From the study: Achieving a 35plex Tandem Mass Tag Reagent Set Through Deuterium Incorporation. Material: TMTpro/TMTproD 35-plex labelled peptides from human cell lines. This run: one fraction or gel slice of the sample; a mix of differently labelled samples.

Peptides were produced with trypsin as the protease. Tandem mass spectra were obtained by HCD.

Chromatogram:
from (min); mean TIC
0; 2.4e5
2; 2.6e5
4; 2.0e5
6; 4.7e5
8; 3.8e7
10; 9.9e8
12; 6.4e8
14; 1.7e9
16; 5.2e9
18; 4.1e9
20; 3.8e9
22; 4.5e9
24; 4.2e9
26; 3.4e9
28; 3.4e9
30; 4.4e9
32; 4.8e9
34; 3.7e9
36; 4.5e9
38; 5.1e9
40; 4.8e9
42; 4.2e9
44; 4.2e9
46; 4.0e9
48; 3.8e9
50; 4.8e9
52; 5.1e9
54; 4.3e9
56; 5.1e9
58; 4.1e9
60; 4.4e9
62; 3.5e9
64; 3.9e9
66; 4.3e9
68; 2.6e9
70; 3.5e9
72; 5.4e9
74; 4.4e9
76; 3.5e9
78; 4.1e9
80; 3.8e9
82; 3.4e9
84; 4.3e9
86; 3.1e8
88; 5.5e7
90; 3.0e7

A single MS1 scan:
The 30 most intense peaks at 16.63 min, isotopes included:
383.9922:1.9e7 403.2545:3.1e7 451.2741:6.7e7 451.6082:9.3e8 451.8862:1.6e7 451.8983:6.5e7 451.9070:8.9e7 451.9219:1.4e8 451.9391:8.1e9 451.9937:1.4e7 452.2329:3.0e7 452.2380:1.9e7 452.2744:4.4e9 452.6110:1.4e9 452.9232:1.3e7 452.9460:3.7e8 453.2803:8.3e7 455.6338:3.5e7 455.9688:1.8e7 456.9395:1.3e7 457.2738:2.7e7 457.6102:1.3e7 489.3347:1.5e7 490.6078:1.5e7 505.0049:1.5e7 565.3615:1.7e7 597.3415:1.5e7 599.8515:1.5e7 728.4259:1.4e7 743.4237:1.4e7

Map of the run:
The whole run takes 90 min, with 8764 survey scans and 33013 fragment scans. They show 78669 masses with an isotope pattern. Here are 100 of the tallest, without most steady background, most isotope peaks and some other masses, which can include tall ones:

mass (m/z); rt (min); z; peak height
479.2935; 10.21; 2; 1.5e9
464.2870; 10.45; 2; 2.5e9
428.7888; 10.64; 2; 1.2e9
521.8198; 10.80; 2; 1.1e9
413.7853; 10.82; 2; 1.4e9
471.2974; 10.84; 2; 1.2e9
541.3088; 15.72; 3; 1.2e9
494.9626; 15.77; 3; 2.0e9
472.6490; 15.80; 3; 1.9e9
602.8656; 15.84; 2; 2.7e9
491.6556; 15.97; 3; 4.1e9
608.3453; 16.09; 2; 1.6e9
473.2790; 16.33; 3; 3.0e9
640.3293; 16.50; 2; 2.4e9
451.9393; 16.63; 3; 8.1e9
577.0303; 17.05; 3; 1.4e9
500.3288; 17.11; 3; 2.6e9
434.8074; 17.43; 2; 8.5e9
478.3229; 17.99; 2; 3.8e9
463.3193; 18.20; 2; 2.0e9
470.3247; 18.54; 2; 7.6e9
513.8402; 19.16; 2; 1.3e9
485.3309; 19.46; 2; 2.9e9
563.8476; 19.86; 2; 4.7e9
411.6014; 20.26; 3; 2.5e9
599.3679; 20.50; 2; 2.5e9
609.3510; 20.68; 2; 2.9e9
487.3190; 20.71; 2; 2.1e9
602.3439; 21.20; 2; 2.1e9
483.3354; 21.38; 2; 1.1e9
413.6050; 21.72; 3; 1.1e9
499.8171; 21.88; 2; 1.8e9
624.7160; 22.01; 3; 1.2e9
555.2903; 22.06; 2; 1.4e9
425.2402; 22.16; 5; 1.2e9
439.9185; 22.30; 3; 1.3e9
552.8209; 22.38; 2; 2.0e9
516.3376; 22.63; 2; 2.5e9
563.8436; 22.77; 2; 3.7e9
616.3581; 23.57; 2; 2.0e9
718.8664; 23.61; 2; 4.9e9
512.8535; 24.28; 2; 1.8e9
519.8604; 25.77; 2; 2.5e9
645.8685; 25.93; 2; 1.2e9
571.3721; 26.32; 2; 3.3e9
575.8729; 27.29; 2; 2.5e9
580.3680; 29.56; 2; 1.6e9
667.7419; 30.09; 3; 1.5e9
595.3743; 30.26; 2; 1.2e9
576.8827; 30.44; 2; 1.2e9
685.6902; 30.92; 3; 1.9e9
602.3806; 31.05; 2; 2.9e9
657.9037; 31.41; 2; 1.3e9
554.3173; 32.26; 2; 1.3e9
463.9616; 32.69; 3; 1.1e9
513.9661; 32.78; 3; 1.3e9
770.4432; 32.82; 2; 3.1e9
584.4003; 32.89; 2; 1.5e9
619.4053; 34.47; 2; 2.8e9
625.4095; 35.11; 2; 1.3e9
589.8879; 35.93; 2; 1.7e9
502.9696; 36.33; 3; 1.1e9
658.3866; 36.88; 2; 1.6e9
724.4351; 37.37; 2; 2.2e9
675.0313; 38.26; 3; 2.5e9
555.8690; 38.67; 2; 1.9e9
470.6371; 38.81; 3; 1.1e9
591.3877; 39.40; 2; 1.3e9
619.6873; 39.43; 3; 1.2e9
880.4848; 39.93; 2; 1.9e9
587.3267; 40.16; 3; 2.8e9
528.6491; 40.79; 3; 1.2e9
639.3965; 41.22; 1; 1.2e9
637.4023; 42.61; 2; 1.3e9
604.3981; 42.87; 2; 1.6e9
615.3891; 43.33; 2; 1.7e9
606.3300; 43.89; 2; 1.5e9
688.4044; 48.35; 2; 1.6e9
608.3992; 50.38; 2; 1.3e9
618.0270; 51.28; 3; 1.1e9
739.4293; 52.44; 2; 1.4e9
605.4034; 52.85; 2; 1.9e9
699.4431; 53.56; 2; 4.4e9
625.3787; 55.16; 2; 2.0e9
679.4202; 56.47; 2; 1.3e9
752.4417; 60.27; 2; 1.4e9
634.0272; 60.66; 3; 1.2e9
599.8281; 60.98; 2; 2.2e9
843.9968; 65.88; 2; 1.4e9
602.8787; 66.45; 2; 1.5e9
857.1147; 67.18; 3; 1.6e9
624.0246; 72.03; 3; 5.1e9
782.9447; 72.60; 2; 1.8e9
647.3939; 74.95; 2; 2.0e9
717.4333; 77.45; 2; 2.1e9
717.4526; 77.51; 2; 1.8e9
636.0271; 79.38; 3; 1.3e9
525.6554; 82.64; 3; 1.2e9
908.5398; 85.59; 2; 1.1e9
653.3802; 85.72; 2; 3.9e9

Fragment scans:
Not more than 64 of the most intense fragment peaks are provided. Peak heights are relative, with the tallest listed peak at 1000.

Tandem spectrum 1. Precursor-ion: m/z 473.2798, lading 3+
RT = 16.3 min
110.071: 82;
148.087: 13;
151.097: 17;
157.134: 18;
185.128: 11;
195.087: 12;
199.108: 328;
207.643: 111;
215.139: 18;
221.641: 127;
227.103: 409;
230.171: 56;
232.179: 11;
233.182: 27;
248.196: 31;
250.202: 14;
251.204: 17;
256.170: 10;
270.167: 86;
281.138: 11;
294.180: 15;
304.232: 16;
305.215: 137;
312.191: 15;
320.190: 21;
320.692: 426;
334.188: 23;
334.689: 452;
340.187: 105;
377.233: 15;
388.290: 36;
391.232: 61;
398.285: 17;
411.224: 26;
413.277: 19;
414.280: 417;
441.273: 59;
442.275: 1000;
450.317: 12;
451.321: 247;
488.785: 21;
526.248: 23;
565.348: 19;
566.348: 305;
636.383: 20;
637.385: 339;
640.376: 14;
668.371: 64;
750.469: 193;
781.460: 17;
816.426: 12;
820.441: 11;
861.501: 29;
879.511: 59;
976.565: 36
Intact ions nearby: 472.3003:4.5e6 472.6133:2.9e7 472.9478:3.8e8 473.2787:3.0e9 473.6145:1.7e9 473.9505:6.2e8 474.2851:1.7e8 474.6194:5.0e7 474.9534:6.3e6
Peaks accounted for: 451.321 = y1 | 566.348 = y2 | 637.385 = y3 | 750.469 = y4 | 879.511 = y5 | 976.565 = y6 | 488.785 = y6++ | 442.275 = b1 | 221.641 = b1++ | 270.167 = b2++ | 668.371 = b3 | 334.689 = b3++ | 781.460 = b4 | 391.232 = b4++ | 861.501 = y5-H2O | 414.280 = a1 | 640.376 = a3 | 157.134 = int LA-CO | 185.128 = int LA | 199.108 = int PE-CO | 227.103 = int PE | 340.187 = int PEL | 411.224 = int PELA | 110.071 = H immonium | 305.215 = cleaved tag
Top candidate: [+304.2071]-HPELADK[+304.2071]
ID confidence: 0.99
Next best: nothing close

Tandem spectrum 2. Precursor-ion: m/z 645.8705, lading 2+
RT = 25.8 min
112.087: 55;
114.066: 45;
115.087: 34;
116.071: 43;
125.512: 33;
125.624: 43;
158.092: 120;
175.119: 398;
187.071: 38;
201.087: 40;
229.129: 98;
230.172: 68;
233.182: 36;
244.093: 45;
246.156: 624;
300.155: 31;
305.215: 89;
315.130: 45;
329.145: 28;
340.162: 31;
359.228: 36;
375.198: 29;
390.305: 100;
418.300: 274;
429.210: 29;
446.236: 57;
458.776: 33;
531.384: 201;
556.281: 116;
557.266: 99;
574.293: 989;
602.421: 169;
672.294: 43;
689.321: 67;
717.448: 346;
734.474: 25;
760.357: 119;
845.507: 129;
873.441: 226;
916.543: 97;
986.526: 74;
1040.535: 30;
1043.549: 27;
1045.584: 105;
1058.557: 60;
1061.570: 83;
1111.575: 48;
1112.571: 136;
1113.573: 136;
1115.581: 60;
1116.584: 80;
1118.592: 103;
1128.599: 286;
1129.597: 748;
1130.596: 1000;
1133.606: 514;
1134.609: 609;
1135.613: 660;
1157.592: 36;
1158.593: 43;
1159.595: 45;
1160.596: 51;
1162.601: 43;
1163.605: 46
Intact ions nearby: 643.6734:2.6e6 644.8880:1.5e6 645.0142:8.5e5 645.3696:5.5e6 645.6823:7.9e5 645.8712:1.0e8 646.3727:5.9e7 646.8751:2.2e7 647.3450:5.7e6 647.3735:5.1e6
Peaks accounted for: 175.119 = y1 | 246.156 = y2 | 375.198 = y3 | 446.236 = y4 | 574.293 = y5 | 689.321 = y6 | 760.357 = y7 | 873.441 = y8 | 418.300 = b1 | 531.384 = b2 | 602.421 = b3 | 717.448 = b4 | 845.507 = b5 | 916.543 = b6 | 1045.584 = b7 | 158.092 = y1-NH3 | 229.129 = y2-NH3 | 429.210 = y4-NH3 | 556.281 = y5-H2O | 557.266 = y5-NH3 | 672.294 = y6-NH3 | 390.305 = a1 | 187.071 = int AD | 201.087 = int AE | 244.093 = int DQ | 300.155 = int LAD | 315.130 = int ADQ | 329.145 = int QAE | 112.087 = R-NH3 immonium | 305.215 = cleaved tag
Top candidate: [+304.2071]-LLADQAEAR
ID confidence: 0.99
Next best: nothing close

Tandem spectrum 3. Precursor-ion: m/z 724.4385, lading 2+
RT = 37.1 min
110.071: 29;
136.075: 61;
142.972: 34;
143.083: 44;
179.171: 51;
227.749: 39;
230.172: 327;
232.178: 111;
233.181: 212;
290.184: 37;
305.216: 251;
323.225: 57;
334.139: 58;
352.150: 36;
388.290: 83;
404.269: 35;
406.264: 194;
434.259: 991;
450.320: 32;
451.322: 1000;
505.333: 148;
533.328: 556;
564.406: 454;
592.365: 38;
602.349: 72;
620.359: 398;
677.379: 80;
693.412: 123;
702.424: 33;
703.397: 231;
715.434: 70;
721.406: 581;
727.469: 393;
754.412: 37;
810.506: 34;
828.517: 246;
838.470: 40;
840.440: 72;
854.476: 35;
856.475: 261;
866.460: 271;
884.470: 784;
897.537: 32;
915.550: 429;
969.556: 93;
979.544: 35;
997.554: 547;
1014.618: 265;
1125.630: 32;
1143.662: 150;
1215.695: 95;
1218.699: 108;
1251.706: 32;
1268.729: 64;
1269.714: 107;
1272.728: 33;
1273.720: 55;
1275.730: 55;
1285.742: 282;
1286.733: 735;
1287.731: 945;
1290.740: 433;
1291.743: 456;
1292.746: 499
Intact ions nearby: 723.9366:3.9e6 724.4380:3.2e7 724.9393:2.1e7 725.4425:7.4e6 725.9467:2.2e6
Peaks accounted for: 451.322 = y1 | 564.406 = y2 | 727.469 = y3 | 828.517 = y4 | 915.550 = y5 | 1014.618 = y6 | 434.259 = b1 | 533.328 = b2 | 620.359 = b3 | 721.406 = b4 | 884.470 = b5 | 997.554 = b6 | 810.506 = y4-H2O | 897.537 = y5-H2O | 602.349 = b3-H2O | 703.397 = b4-H2O | 866.460 = b5-H2O | 979.544 = b6-H2O | 406.264 = a1 | 505.333 = a2 | 592.365 = a3 | 693.412 = a4 | 856.475 = a5 | 969.556 = a6 | 715.434 = prec-H2O++ | 334.139 = int STY-H2O | 352.150 = int STY | 136.075 = Y immonium | 305.216 = cleaved tag
Top candidate: [+304.2071]-EVSTYIK[+304.2071]
ID confidence: 0.99
Next best: nothing close

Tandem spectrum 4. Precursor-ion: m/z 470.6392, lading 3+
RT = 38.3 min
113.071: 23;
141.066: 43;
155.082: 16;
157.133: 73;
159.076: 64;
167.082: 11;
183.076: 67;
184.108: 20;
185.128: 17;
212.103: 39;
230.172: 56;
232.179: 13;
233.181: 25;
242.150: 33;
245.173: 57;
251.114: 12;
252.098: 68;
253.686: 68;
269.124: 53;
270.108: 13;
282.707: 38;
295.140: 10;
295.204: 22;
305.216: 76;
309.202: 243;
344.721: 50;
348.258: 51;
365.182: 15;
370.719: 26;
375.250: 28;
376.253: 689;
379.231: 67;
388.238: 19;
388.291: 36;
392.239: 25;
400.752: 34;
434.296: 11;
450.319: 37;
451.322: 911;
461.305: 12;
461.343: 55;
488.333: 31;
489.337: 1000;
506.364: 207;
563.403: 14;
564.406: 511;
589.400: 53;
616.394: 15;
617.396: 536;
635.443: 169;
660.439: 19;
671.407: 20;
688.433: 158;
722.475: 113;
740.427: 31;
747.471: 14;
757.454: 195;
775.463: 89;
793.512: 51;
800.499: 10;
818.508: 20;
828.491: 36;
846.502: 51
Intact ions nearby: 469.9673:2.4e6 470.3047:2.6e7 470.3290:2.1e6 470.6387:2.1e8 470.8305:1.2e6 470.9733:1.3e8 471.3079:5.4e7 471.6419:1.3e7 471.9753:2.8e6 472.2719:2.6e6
Peaks accounted for: 451.322 = y1 | 564.406 = y2 | 282.707 = y2++ | 635.443 = y3 | 722.475 = y4 | 793.512 = y5 | 376.253 = b1 | 489.337 = b2 | 617.396 = b3 | 688.433 = b4 | 775.463 = b5 | 846.502 = b6 | 434.296 = y1-NH3 | 671.407 = b4-NH3 | 757.454 = b5-H2O | 828.491 = b6-H2O | 348.258 = a1 | 461.343 = a2 | 589.400 = a3 | 660.439 = a4 | 747.471 = a5 | 818.508 = a6 | 141.066 = int AS-H2O | 157.133 = int AL-CO | 159.076 = int AS | 185.128 = int AL | 242.150 = int LQ | 305.216 = cleaved tag
Top candidate: [+304.2071]-ALQASALK[+304.2071]
ID confidence: 0.99
Next best: nothing close

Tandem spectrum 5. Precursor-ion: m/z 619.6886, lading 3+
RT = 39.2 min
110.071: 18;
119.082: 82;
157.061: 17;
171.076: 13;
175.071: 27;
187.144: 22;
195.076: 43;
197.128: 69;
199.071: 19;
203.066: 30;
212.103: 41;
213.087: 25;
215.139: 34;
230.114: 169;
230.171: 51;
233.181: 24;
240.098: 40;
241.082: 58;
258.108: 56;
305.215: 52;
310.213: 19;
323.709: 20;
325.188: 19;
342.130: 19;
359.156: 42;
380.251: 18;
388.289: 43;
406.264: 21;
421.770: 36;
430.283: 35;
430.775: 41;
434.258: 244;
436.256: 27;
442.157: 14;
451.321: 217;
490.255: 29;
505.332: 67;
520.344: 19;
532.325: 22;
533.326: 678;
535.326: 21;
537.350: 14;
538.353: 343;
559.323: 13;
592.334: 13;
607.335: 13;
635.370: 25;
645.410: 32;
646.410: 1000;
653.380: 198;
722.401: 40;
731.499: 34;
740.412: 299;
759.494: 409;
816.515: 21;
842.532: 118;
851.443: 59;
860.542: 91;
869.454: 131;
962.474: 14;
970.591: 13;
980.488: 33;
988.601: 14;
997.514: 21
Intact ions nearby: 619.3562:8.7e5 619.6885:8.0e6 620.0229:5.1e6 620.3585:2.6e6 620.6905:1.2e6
Peaks accounted for: 451.321 = y1 | 538.353 = y2 | 653.380 = y3 | 740.412 = y4 | 869.454 = y5 | 997.514 = y6 | 434.258 = b1 | 533.326 = b2 | 646.410 = b3 | 759.494 = b4 | 860.542 = b5 | 988.601 = b6 | 520.344 = y2-H2O | 635.370 = y3-H2O | 722.401 = y4-H2O | 851.443 = y5-H2O | 980.488 = y6-NH3 | 490.255 = y6-H2O++ | 842.532 = b5-H2O | 970.591 = b6-H2O | 406.264 = a1 | 505.332 = a2 | 731.499 = a4 | 175.071 = int SD-CO | 187.144 = int LT-CO | 197.128 = int LT-H2O | 203.066 = int SD | 212.103 = int TQ-H2O | 215.139 = int LT | 230.114 = int TQ | 240.098 = int QE-H2O | 258.108 = int QE | 359.156 = int TQE | 305.215 = cleaved tag
Top candidate: [+304.2071]-EVILTQESDSK[+304.2071]
ID confidence: 0.99
Next best: nothing close

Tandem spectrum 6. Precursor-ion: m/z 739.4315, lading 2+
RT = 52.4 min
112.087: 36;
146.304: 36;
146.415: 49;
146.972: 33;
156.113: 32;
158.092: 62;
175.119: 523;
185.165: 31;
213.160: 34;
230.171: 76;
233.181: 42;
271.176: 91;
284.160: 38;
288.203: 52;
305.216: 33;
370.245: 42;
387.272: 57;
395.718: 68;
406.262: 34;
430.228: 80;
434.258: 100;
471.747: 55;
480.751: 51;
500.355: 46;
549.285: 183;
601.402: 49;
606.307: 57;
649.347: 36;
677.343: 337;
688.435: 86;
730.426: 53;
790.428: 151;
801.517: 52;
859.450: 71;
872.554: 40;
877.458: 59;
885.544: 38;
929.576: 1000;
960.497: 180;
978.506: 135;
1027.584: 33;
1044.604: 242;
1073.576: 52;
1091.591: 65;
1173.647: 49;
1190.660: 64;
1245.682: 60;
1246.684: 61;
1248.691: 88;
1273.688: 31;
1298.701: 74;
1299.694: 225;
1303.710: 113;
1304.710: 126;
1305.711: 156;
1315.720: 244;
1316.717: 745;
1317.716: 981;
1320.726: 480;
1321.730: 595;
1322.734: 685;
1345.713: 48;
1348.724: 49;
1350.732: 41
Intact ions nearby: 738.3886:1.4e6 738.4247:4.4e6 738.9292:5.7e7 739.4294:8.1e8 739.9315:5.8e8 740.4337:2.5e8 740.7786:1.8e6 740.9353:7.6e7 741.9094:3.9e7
Peaks accounted for: 175.119 = y1 | 288.203 = y2 | 387.272 = y3 | 500.355 = y4 | 601.402 = y5 | 688.435 = y6 | 801.517 = y7 | 872.554 = y8 | 929.576 = y9 | 1044.604 = y10 | 434.258 = b1 | 549.285 = b2 | 606.307 = b3 | 677.343 = b4 | 790.428 = b5 | 877.458 = b6 | 978.506 = b7 | 1091.591 = b8 | 1190.660 = b9 | 158.092 = y1-NH3 | 271.176 = y2-NH3 | 370.245 = y3-NH3 | 1027.584 = y10-NH3 | 859.450 = b6-H2O | 960.497 = b7-H2O | 1073.576 = b8-H2O | 406.262 = a1 | 649.347 = a4 | 730.426 = prec-H2O++ | 185.165 = int IV-CO | 213.160 = int IV | 112.087 = R-NH3 immonium | 305.216 = cleaved tag
Top candidate: [+304.2071]-EDGAISTIVLR
ID confidence: 0.99
Next best: nothing close

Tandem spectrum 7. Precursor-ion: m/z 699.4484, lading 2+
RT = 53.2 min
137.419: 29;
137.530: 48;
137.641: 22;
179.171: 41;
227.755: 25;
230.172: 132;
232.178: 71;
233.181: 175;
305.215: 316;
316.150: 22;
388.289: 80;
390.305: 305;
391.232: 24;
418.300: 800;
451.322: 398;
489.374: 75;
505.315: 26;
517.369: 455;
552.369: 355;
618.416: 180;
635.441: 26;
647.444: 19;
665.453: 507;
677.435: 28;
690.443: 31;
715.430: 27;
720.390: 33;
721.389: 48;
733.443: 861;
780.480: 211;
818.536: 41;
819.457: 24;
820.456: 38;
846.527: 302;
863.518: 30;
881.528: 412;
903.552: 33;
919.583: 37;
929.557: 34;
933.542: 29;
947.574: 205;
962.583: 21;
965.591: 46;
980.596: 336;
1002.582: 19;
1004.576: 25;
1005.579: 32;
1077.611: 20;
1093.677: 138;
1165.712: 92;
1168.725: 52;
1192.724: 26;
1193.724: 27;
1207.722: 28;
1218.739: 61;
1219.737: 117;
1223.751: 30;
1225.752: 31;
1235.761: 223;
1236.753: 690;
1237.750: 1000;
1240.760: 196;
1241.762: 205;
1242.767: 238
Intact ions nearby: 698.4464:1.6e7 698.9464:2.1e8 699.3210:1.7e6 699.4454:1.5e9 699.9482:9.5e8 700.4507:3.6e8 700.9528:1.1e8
Peaks accounted for: 451.322 = y1 | 552.369 = y2 | 665.453 = y3 | 780.480 = y4 | 881.528 = y5 | 980.596 = y6 | 418.300 = b1 | 517.369 = b2 | 618.416 = b3 | 733.443 = b4 | 846.527 = b5 | 947.574 = b6 | 647.444 = y3-H2O | 863.518 = y5-H2O | 962.583 = y6-H2O | 715.430 = b4-H2O | 929.557 = b6-H2O | 390.305 = a1 | 489.374 = a2 | 818.536 = a5 | 919.583 = a6 | 690.443 = prec-H2O++ | 316.150 = int VTD | 305.215 = cleaved tag
Top candidate: [+304.2071]-LVTDLTK[+304.2071]
ID confidence: 0.99
Next best: nothing close

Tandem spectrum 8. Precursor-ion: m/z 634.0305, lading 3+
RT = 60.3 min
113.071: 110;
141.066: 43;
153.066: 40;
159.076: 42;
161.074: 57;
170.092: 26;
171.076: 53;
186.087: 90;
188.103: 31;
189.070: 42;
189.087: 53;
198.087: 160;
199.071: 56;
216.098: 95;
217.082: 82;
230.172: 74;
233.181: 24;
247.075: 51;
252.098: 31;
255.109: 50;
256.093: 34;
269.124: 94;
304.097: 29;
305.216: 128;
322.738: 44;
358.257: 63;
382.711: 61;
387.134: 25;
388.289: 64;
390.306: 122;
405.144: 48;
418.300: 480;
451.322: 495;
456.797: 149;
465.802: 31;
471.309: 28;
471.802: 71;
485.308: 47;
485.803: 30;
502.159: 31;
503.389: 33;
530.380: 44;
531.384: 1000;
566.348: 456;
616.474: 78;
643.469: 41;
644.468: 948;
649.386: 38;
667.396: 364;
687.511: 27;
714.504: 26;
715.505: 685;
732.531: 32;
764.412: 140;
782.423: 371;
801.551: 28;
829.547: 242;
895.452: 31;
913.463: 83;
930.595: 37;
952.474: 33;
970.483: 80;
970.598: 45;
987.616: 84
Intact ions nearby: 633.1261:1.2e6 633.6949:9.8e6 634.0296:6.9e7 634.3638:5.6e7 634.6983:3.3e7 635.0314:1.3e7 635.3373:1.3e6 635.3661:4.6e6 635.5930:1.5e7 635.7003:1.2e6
Peaks accounted for: 451.322 = y1 | 566.348 = y2 | 667.396 = y3 | 782.423 = y4 | 913.463 = y5 | 970.483 = y6 | 418.300 = b1 | 531.384 = b2 | 644.468 = b3 | 715.505 = b4 | 829.547 = b5 | 930.595 = b6 | 987.616 = b7 | 649.386 = y3-H2O | 764.412 = y4-H2O | 382.711 = y4-H2O++ | 895.452 = y5-H2O | 952.474 = y6-H2O | 970.598 = b7-NH3 | 390.306 = a1 | 503.389 = a2 | 616.474 = a3 | 687.511 = a4 | 801.551 = a5 | 141.066 = int TG-H2O | 159.076 = int TG | 161.074 = int GM-CO | 186.087 = int AN | 188.103 = int NT-CO | 189.070 = int GM | 189.087 = int DT-CO | 198.087 = int NT-H2O | 199.071 = int DT-H2O | 216.098 = int NT | 217.082 = int DT | 247.075 = int MD | 304.097 = int GMD | 405.144 = int TGMD | 305.216 = cleaved tag
Top candidate: [+304.2071]-ILIANTGMDTDK[+304.2071]
ID confidence: 0.99
Next best: nothing close

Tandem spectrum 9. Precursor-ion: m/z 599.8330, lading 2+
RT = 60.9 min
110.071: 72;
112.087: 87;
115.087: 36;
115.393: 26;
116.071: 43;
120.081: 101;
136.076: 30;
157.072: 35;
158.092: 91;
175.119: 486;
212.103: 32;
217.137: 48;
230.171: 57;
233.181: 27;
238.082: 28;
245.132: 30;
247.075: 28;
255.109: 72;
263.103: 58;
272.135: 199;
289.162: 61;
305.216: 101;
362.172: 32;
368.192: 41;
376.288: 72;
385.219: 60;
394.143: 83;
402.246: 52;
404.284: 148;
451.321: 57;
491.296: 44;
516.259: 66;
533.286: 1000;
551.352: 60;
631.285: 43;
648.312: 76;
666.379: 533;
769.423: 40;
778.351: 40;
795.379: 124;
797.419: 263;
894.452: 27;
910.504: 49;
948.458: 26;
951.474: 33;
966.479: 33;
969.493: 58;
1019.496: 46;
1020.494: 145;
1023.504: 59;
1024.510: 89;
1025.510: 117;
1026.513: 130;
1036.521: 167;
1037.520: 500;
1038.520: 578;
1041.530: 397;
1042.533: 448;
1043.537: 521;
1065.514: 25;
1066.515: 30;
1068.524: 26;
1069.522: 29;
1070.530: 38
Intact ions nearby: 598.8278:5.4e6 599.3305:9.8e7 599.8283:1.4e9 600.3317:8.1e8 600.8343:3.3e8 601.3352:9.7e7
Peaks accounted for: 175.119 = y1 | 289.162 = y2 | 402.246 = y3 | 533.286 = y4 | 648.312 = y5 | 795.379 = y6 | 404.284 = b1 | 551.352 = b2 | 666.379 = b3 | 797.419 = b4 | 910.504 = b5 | 158.092 = y1-NH3 | 272.135 = y2-NH3 | 385.219 = y3-NH3 | 516.259 = y4-NH3 | 631.285 = y5-NH3 | 778.351 = y6-NH3 | 376.288 = a1 | 769.423 = a4 | 217.137 = int ML-CO | 245.132 = int ML | 247.075 = int DM | 263.103 = int FD | 394.143 = int FDM | 112.087 = R-NH3 immonium | 120.081 = F immonium | 305.216 = cleaved tag
Top candidate: [+304.2071]-VFDMLNR
ID confidence: 0.99
Next best: nothing close

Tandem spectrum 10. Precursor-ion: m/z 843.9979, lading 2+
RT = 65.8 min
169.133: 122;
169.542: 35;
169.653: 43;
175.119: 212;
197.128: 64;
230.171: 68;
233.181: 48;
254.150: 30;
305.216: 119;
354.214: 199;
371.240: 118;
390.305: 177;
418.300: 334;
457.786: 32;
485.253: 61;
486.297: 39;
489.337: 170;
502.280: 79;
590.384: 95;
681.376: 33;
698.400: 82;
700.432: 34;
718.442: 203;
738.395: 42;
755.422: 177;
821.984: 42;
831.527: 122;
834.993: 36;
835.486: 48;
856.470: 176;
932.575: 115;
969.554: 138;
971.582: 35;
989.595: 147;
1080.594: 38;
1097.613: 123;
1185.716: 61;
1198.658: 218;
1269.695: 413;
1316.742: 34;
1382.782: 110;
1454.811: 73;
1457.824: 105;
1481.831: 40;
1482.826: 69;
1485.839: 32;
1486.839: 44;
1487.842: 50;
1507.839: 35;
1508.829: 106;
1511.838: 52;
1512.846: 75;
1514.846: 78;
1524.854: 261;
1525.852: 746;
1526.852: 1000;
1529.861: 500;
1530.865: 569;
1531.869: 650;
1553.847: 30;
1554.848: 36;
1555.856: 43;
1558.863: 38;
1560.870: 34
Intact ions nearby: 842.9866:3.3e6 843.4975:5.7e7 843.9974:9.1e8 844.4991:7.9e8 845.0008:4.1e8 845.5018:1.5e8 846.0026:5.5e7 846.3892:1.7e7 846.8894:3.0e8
Peaks accounted for: 175.119 = y1 | 371.240 = y3 | 502.280 = y4 | 698.400 = y6 | 755.422 = y7 | 856.470 = y8 | 969.554 = y9 | 1097.613 = y10 | 1198.658 = y11 | 1269.695 = y12 | 418.300 = b1 | 489.337 = b2 | 590.384 = b3 | 718.442 = b4 | 831.527 = b5 | 932.575 = b6 | 989.595 = b7 | 1185.716 = b9 | 354.214 = y3-NH3 | 485.253 = y4-NH3 | 681.376 = y6-NH3 | 738.395 = y7-NH3 | 1080.594 = y10-NH3 | 700.432 = b4-H2O | 971.582 = b7-H2O | 390.305 = a1 | 834.993 = prec-H2O++ | 835.486 = prec-NH3++ | 169.133 = int PV-CO | 197.128 = int PV | 254.150 = int GPV | 305.216 = cleaved tag
Top candidate: [+304.2071]-LATQLTGPVMPVR
ID confidence: 0.99
Next best: nothing close

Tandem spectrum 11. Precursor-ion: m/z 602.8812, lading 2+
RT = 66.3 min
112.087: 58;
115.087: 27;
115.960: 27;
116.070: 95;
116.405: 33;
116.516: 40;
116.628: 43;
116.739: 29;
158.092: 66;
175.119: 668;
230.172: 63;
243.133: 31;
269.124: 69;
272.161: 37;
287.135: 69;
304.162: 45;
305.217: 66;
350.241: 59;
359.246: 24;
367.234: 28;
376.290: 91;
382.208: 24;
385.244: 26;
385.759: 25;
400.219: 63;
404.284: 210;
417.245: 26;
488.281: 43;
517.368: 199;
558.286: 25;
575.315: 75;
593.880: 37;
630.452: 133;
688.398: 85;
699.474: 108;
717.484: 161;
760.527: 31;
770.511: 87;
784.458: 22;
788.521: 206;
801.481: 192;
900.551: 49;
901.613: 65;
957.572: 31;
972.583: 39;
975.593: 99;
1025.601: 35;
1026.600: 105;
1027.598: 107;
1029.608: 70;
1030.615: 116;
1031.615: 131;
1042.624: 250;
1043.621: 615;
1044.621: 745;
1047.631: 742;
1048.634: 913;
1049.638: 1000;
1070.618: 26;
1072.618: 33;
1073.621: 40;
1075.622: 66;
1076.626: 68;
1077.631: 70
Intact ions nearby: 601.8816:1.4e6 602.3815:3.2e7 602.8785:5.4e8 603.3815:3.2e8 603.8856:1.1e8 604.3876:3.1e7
Peaks accounted for: 175.119 = y1 | 304.162 = y2 | 417.245 = y3 | 488.281 = y4 | 575.315 = y5 | 688.398 = y6 | 801.481 = y7 | 404.284 = b1 | 517.368 = b2 | 630.452 = b3 | 717.484 = b4 | 788.521 = b5 | 901.613 = b6 | 158.092 = y1-NH3 | 287.135 = y2-NH3 | 400.219 = y3-NH3 | 558.286 = y5-NH3 | 784.458 = y7-NH3 | 699.474 = b4-H2O | 770.511 = b5-H2O | 376.290 = a1 | 760.527 = a5 | 593.880 = prec-H2O++ | 272.161 = int LSA | 385.244 = int LLSA | 112.087 = R-NH3 immonium | 305.217 = cleaved tag
Top candidate: [+304.2071]-VLLSALER
ID confidence: 0.99
Next best: nothing close

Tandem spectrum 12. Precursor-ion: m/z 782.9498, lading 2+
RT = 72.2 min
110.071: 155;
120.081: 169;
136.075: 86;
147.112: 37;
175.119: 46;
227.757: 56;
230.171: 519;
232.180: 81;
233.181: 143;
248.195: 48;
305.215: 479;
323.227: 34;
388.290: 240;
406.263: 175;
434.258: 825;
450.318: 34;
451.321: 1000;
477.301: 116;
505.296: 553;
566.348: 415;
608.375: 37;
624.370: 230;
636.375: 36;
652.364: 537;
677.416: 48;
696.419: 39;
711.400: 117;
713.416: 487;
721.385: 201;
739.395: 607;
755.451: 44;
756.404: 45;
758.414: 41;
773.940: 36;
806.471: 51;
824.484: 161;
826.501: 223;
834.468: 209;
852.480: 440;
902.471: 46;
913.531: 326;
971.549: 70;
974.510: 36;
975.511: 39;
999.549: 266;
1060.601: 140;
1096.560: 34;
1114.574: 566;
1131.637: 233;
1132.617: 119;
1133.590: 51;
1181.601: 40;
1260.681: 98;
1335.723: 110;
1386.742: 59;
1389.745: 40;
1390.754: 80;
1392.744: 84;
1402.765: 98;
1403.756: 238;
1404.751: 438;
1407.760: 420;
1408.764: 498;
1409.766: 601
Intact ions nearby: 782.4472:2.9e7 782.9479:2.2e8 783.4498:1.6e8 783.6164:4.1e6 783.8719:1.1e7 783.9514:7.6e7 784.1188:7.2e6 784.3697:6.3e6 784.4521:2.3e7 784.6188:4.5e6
Peaks accounted for: 451.321 = y1 | 566.348 = y2 | 713.416 = y3 | 826.501 = y4 | 913.531 = y5 | 1060.601 = y6 | 1131.637 = y7 | 434.258 = b1 | 505.296 = b2 | 652.364 = b3 | 739.395 = b4 | 852.480 = b5 | 999.549 = b6 | 1114.574 = b7 | 721.385 = b4-H2O | 834.468 = b5-H2O | 1096.560 = b7-H2O | 406.263 = a1 | 477.301 = a2 | 624.370 = a3 | 711.400 = a4 | 824.484 = a5 | 971.549 = a6 | 773.940 = prec-H2O++ | 120.081 = F immonium | 305.215 = cleaved tag
Top candidate: [+304.2071]-EAFSLFDK[+304.2071]
ID confidence: 0.99
Next best: nothing close

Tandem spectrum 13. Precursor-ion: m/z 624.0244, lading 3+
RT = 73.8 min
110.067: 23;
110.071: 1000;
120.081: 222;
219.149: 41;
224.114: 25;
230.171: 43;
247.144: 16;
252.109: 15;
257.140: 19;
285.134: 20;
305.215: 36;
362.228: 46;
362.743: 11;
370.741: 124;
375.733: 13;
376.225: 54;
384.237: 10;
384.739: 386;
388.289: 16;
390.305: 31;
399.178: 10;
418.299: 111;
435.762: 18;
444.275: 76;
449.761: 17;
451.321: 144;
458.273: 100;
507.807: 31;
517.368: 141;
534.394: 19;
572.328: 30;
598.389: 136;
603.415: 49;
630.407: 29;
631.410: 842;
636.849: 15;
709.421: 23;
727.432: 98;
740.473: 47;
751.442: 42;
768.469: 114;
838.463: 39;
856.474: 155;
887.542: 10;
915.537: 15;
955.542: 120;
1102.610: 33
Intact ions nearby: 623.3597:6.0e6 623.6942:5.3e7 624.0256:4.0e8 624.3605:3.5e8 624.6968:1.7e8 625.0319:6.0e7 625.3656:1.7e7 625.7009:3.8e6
Peaks accounted for: 451.321 = y1 | 598.389 = y2 | 727.432 = y3 | 856.474 = y4 | 955.542 = y5 | 1102.610 = y6 | 418.299 = b1 | 517.368 = b2 | 631.410 = b3 | 768.469 = b4 | 384.739 = b4++ | 915.537 = b5 | 458.273 = b5++ | 507.807 = b6++ | 572.328 = b7++ | 636.849 = b8++ | 709.421 = y3-H2O | 838.463 = y4-H2O | 751.442 = b4-NH3 | 375.733 = b4-H2O++ | 376.225 = b4-NH3++ | 449.761 = b5-NH3++ | 390.305 = a1 | 603.415 = a3 | 740.473 = a4 | 887.542 = a5 | 219.149 = int FV-CO | 224.114 = int NH-CO | 247.144 = int FV | 252.109 = int NH | 257.140 = int HF-CO | 285.134 = int HF | 399.178 = int NHF | 110.071 = H immonium | 120.081 = F immonium | 305.215 = cleaved tag
Top candidate: [+304.2071]-LVNHFVEEFK[+304.2071]
ID confidence: 0.90
Next best: nothing close

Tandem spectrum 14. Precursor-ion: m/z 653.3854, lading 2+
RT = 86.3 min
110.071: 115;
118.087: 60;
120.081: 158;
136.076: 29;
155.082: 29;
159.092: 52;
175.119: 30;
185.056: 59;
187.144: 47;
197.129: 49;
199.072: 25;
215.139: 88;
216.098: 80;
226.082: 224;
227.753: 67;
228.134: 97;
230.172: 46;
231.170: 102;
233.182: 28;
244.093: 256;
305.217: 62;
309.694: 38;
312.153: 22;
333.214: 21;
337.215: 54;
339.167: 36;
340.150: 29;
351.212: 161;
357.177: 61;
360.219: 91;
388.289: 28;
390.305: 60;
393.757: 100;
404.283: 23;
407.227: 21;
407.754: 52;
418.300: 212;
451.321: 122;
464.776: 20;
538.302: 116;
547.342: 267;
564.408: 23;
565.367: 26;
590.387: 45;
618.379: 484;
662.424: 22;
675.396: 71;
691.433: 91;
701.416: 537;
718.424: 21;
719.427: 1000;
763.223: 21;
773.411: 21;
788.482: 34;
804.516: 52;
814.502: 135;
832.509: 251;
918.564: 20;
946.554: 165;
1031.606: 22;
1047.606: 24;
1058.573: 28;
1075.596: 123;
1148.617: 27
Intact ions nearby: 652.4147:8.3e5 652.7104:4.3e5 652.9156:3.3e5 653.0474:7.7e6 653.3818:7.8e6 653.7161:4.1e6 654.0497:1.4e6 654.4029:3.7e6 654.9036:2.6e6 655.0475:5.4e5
Peaks accounted for: 118.087 = y1 | 231.170 = y2 | 418.300 = b1 | 547.342 = b2 | 618.379 = b3 | 719.427 = b4 | 832.509 = b5 | 946.554 = b6 | 1075.596 = b7 | 701.416 = b4-H2O | 814.502 = b5-H2O | 1058.573 = b7-NH3 | 390.305 = a1 | 590.387 = a3 | 691.433 = a4 | 804.516 = a5 | 918.564 = a6 | 1047.606 = a7 | 187.144 = int TI-CO | 197.129 = int TI-H2O | 215.139 = int TI | 216.098 = int NE-CO | 226.082 = int NE-H2O | 228.134 = int IN | 244.093 = int NE | 339.167 = int INE-H2O | 357.177 = int INE | 305.217 = cleaved tag
Top candidate: [+304.2071]-LEATINELV
ID confidence: 0.99
Next best: nothing close

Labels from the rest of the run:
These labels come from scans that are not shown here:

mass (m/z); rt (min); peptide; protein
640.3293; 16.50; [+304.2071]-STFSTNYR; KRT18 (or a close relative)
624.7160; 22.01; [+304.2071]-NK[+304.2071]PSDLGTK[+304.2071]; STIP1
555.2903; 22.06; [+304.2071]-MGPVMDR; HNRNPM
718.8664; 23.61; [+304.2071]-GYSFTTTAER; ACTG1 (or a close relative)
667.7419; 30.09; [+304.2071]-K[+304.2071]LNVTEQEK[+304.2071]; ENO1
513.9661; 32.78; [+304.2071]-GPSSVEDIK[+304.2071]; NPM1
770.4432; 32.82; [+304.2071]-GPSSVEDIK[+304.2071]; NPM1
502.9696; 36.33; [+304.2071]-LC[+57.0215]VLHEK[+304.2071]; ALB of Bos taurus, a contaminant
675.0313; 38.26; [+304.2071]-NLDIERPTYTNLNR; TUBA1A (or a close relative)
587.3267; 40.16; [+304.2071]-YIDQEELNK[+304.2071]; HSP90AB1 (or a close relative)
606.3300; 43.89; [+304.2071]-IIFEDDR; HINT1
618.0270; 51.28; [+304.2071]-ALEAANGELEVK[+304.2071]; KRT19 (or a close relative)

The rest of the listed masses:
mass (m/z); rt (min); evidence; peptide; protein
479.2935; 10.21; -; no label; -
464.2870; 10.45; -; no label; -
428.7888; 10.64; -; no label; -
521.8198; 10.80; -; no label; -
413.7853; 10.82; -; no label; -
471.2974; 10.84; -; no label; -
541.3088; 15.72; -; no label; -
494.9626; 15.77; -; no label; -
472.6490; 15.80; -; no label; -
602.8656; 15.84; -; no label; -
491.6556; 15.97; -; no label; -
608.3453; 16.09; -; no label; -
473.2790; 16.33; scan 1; [+304.2071]-HPELADK[+304.2071]; RPS10 (or a close relative)
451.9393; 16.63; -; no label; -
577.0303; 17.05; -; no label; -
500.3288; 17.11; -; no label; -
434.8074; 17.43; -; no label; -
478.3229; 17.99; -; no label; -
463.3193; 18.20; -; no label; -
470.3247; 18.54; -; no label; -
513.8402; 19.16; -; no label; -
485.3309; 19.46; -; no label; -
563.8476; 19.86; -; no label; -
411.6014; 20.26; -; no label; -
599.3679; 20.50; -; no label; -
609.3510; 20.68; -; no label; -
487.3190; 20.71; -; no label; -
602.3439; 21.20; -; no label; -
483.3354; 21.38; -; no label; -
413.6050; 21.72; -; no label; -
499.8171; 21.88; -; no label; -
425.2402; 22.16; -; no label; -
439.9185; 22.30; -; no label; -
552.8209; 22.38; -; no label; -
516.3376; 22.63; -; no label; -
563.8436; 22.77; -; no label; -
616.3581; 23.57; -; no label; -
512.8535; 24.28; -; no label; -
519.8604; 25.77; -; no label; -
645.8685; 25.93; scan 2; [+304.2071]-LLADQAEAR; RPL19
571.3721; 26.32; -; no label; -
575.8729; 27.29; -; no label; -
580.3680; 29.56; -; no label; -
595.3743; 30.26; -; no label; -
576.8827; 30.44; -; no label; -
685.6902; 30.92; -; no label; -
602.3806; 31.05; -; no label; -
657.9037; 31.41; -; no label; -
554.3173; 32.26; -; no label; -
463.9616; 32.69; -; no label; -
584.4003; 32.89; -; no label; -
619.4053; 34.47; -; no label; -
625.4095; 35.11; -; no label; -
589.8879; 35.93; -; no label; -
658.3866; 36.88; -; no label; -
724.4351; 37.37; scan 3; [+304.2071]-EVSTYIK[+304.2071]; EEF1A1 (or a close relative)
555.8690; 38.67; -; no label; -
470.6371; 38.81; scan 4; [+304.2071]-ALQASALK[+304.2071]; ALDOA
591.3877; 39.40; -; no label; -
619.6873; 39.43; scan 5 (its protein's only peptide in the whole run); [+304.2071]-EVILTQESDSK[+304.2071]; TBC1D23 (rests on one peptide)
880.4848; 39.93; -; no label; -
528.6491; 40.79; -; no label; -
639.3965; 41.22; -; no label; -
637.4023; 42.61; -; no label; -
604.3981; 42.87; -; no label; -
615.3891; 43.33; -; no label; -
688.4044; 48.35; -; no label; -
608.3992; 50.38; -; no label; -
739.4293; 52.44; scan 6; [+304.2071]-EDGAISTIVLR; CCT8
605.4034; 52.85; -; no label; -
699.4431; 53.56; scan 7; [+304.2071]-LVTDLTK[+304.2071]; ALB of Bos taurus, a contaminant
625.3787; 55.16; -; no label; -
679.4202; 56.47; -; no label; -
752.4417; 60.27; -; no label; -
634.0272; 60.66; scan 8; [+304.2071]-ILIANTGMDTDK[+304.2071]; CCT2
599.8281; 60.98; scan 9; [+304.2071]-VFDMLNR; EIF4A1 (or a close relative)
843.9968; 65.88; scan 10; [+304.2071]-LATQLTGPVMPVR; RPL13
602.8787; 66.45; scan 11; [+304.2071]-VLLSALER; MTHFD1
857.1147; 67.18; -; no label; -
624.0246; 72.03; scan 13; [+304.2071]-LVNHFVEEFK[+304.2071]; HSPA1A
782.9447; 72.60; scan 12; [+304.2071]-EAFSLFDK[+304.2071]; CALM1 (or a close relative)
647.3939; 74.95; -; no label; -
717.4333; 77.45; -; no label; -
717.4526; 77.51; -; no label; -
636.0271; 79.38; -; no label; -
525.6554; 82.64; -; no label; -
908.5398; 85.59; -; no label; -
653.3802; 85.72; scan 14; [+304.2071]-LEATINELV; TXN

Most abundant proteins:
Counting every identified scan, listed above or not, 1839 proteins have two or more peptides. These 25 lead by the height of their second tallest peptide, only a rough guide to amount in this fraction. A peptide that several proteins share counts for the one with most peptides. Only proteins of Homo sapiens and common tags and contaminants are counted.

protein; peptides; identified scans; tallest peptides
T-complex protein 1 subunit theta (CCT8, P50990); 11; 14; 1.5e9 1.4e9 5.8e8
Fructose-bisphosphate aldolase A (ALDOA, P04075); 12; 16; 1.2e9 1.1e9 6.1e8
Albumin (ALB, P02769, Bos taurus), a common contaminant; 9; 13; 4.4e9 1.1e9 3.9e7
Heat shock protein HSP 90-beta (HSP90AB1, P08238); 22; 33; 2.8e9 9.5e8 5.6e8
Calmodulin-1 (CALM1, P0DP23); 3; 5; 1.8e9 8.0e8 6.8e6
Interleukin enhancer-binding factor 3 (ILF3, Q12906); 10; 15; 9.1e8 7.5e8 2.8e8
Protein SET (SET, Q01105); 4; 11; 7.9e8 7.4e8 7.0e7
Alpha-enolase (ENO1, P06733); 10; 27; 1.5e9 6.9e8 6.8e7
14-3-3 protein epsilon (YWHAE, P62258); 9; 15; 8.9e8 6.7e8 2.5e7
Keratin, type I cytoskeletal 18 (KRT18, P05783); 14; 31; 2.4e9 6.6e8 3.6e8
Filamin-A (FLNA, P21333); 22; 25; 8.8e8 6.6e8 3.0e8
Elongation factor 2 (EEF2, P13639); 14; 17; 6.3e8 6.3e8 1.2e8
Large ribosomal subunit protein eL13 (RPL13, P26373); 4; 14; 1.4e9 6.3e8 1.4e7
Heat shock cognate 71 kDa protein (HSPA8, P11142); 11; 29; 7.2e8 5.8e8 1.2e8
Nucleolin (NCL, P19338); 10; 15; 6.4e8 5.7e8 2.0e8
Endoplasmic reticulum chaperone BiP (HSPA5, P11021); 6; 6; 5.8e8 5.6e8 3.7e7
Alpha-2-HS-glycoprotein (AHSG, P12763, Bos taurus), a common contaminant; 9; 13; 7.4e8 5.1e8 2.2e8
Stress-induced-phosphoprotein 1 (STIP1, P31948); 7; 10; 1.2e9 4.7e8 2.1e7
Keratin, type II cytoskeletal 8 (KRT8, P05787); 9; 12; 5.0e8 4.4e8 3.9e8
Elongation factor 1-alpha 1 (EEF1A1, P68104) (or a close relative); 11; 16; 2.2e9 4.2e8 3.6e7
Heterogeneous nuclear ribonucleoproteins A2/B1 (HNRNPA2B1, P22626); 10; 15; 4.5e8 4.2e8 1.7e8
Tubulin alpha-1A chain (TUBA1A, Q71U36) (or a close relative); 9; 15; 2.5e9 4.2e8 3.7e7
Nucleoside diphosphate kinase B (NME2, P22392) (or a close relative); 8; 11; 4.4e8 4.2e8 5.5e7
T-complex protein 1 subunit beta (CCT2, P78371); 9; 17; 1.2e9 4.1e8 1.1e8
Myosin-9 (MYH9, P35579); 19; 29; 4.9e8 4.0e8 3.1e8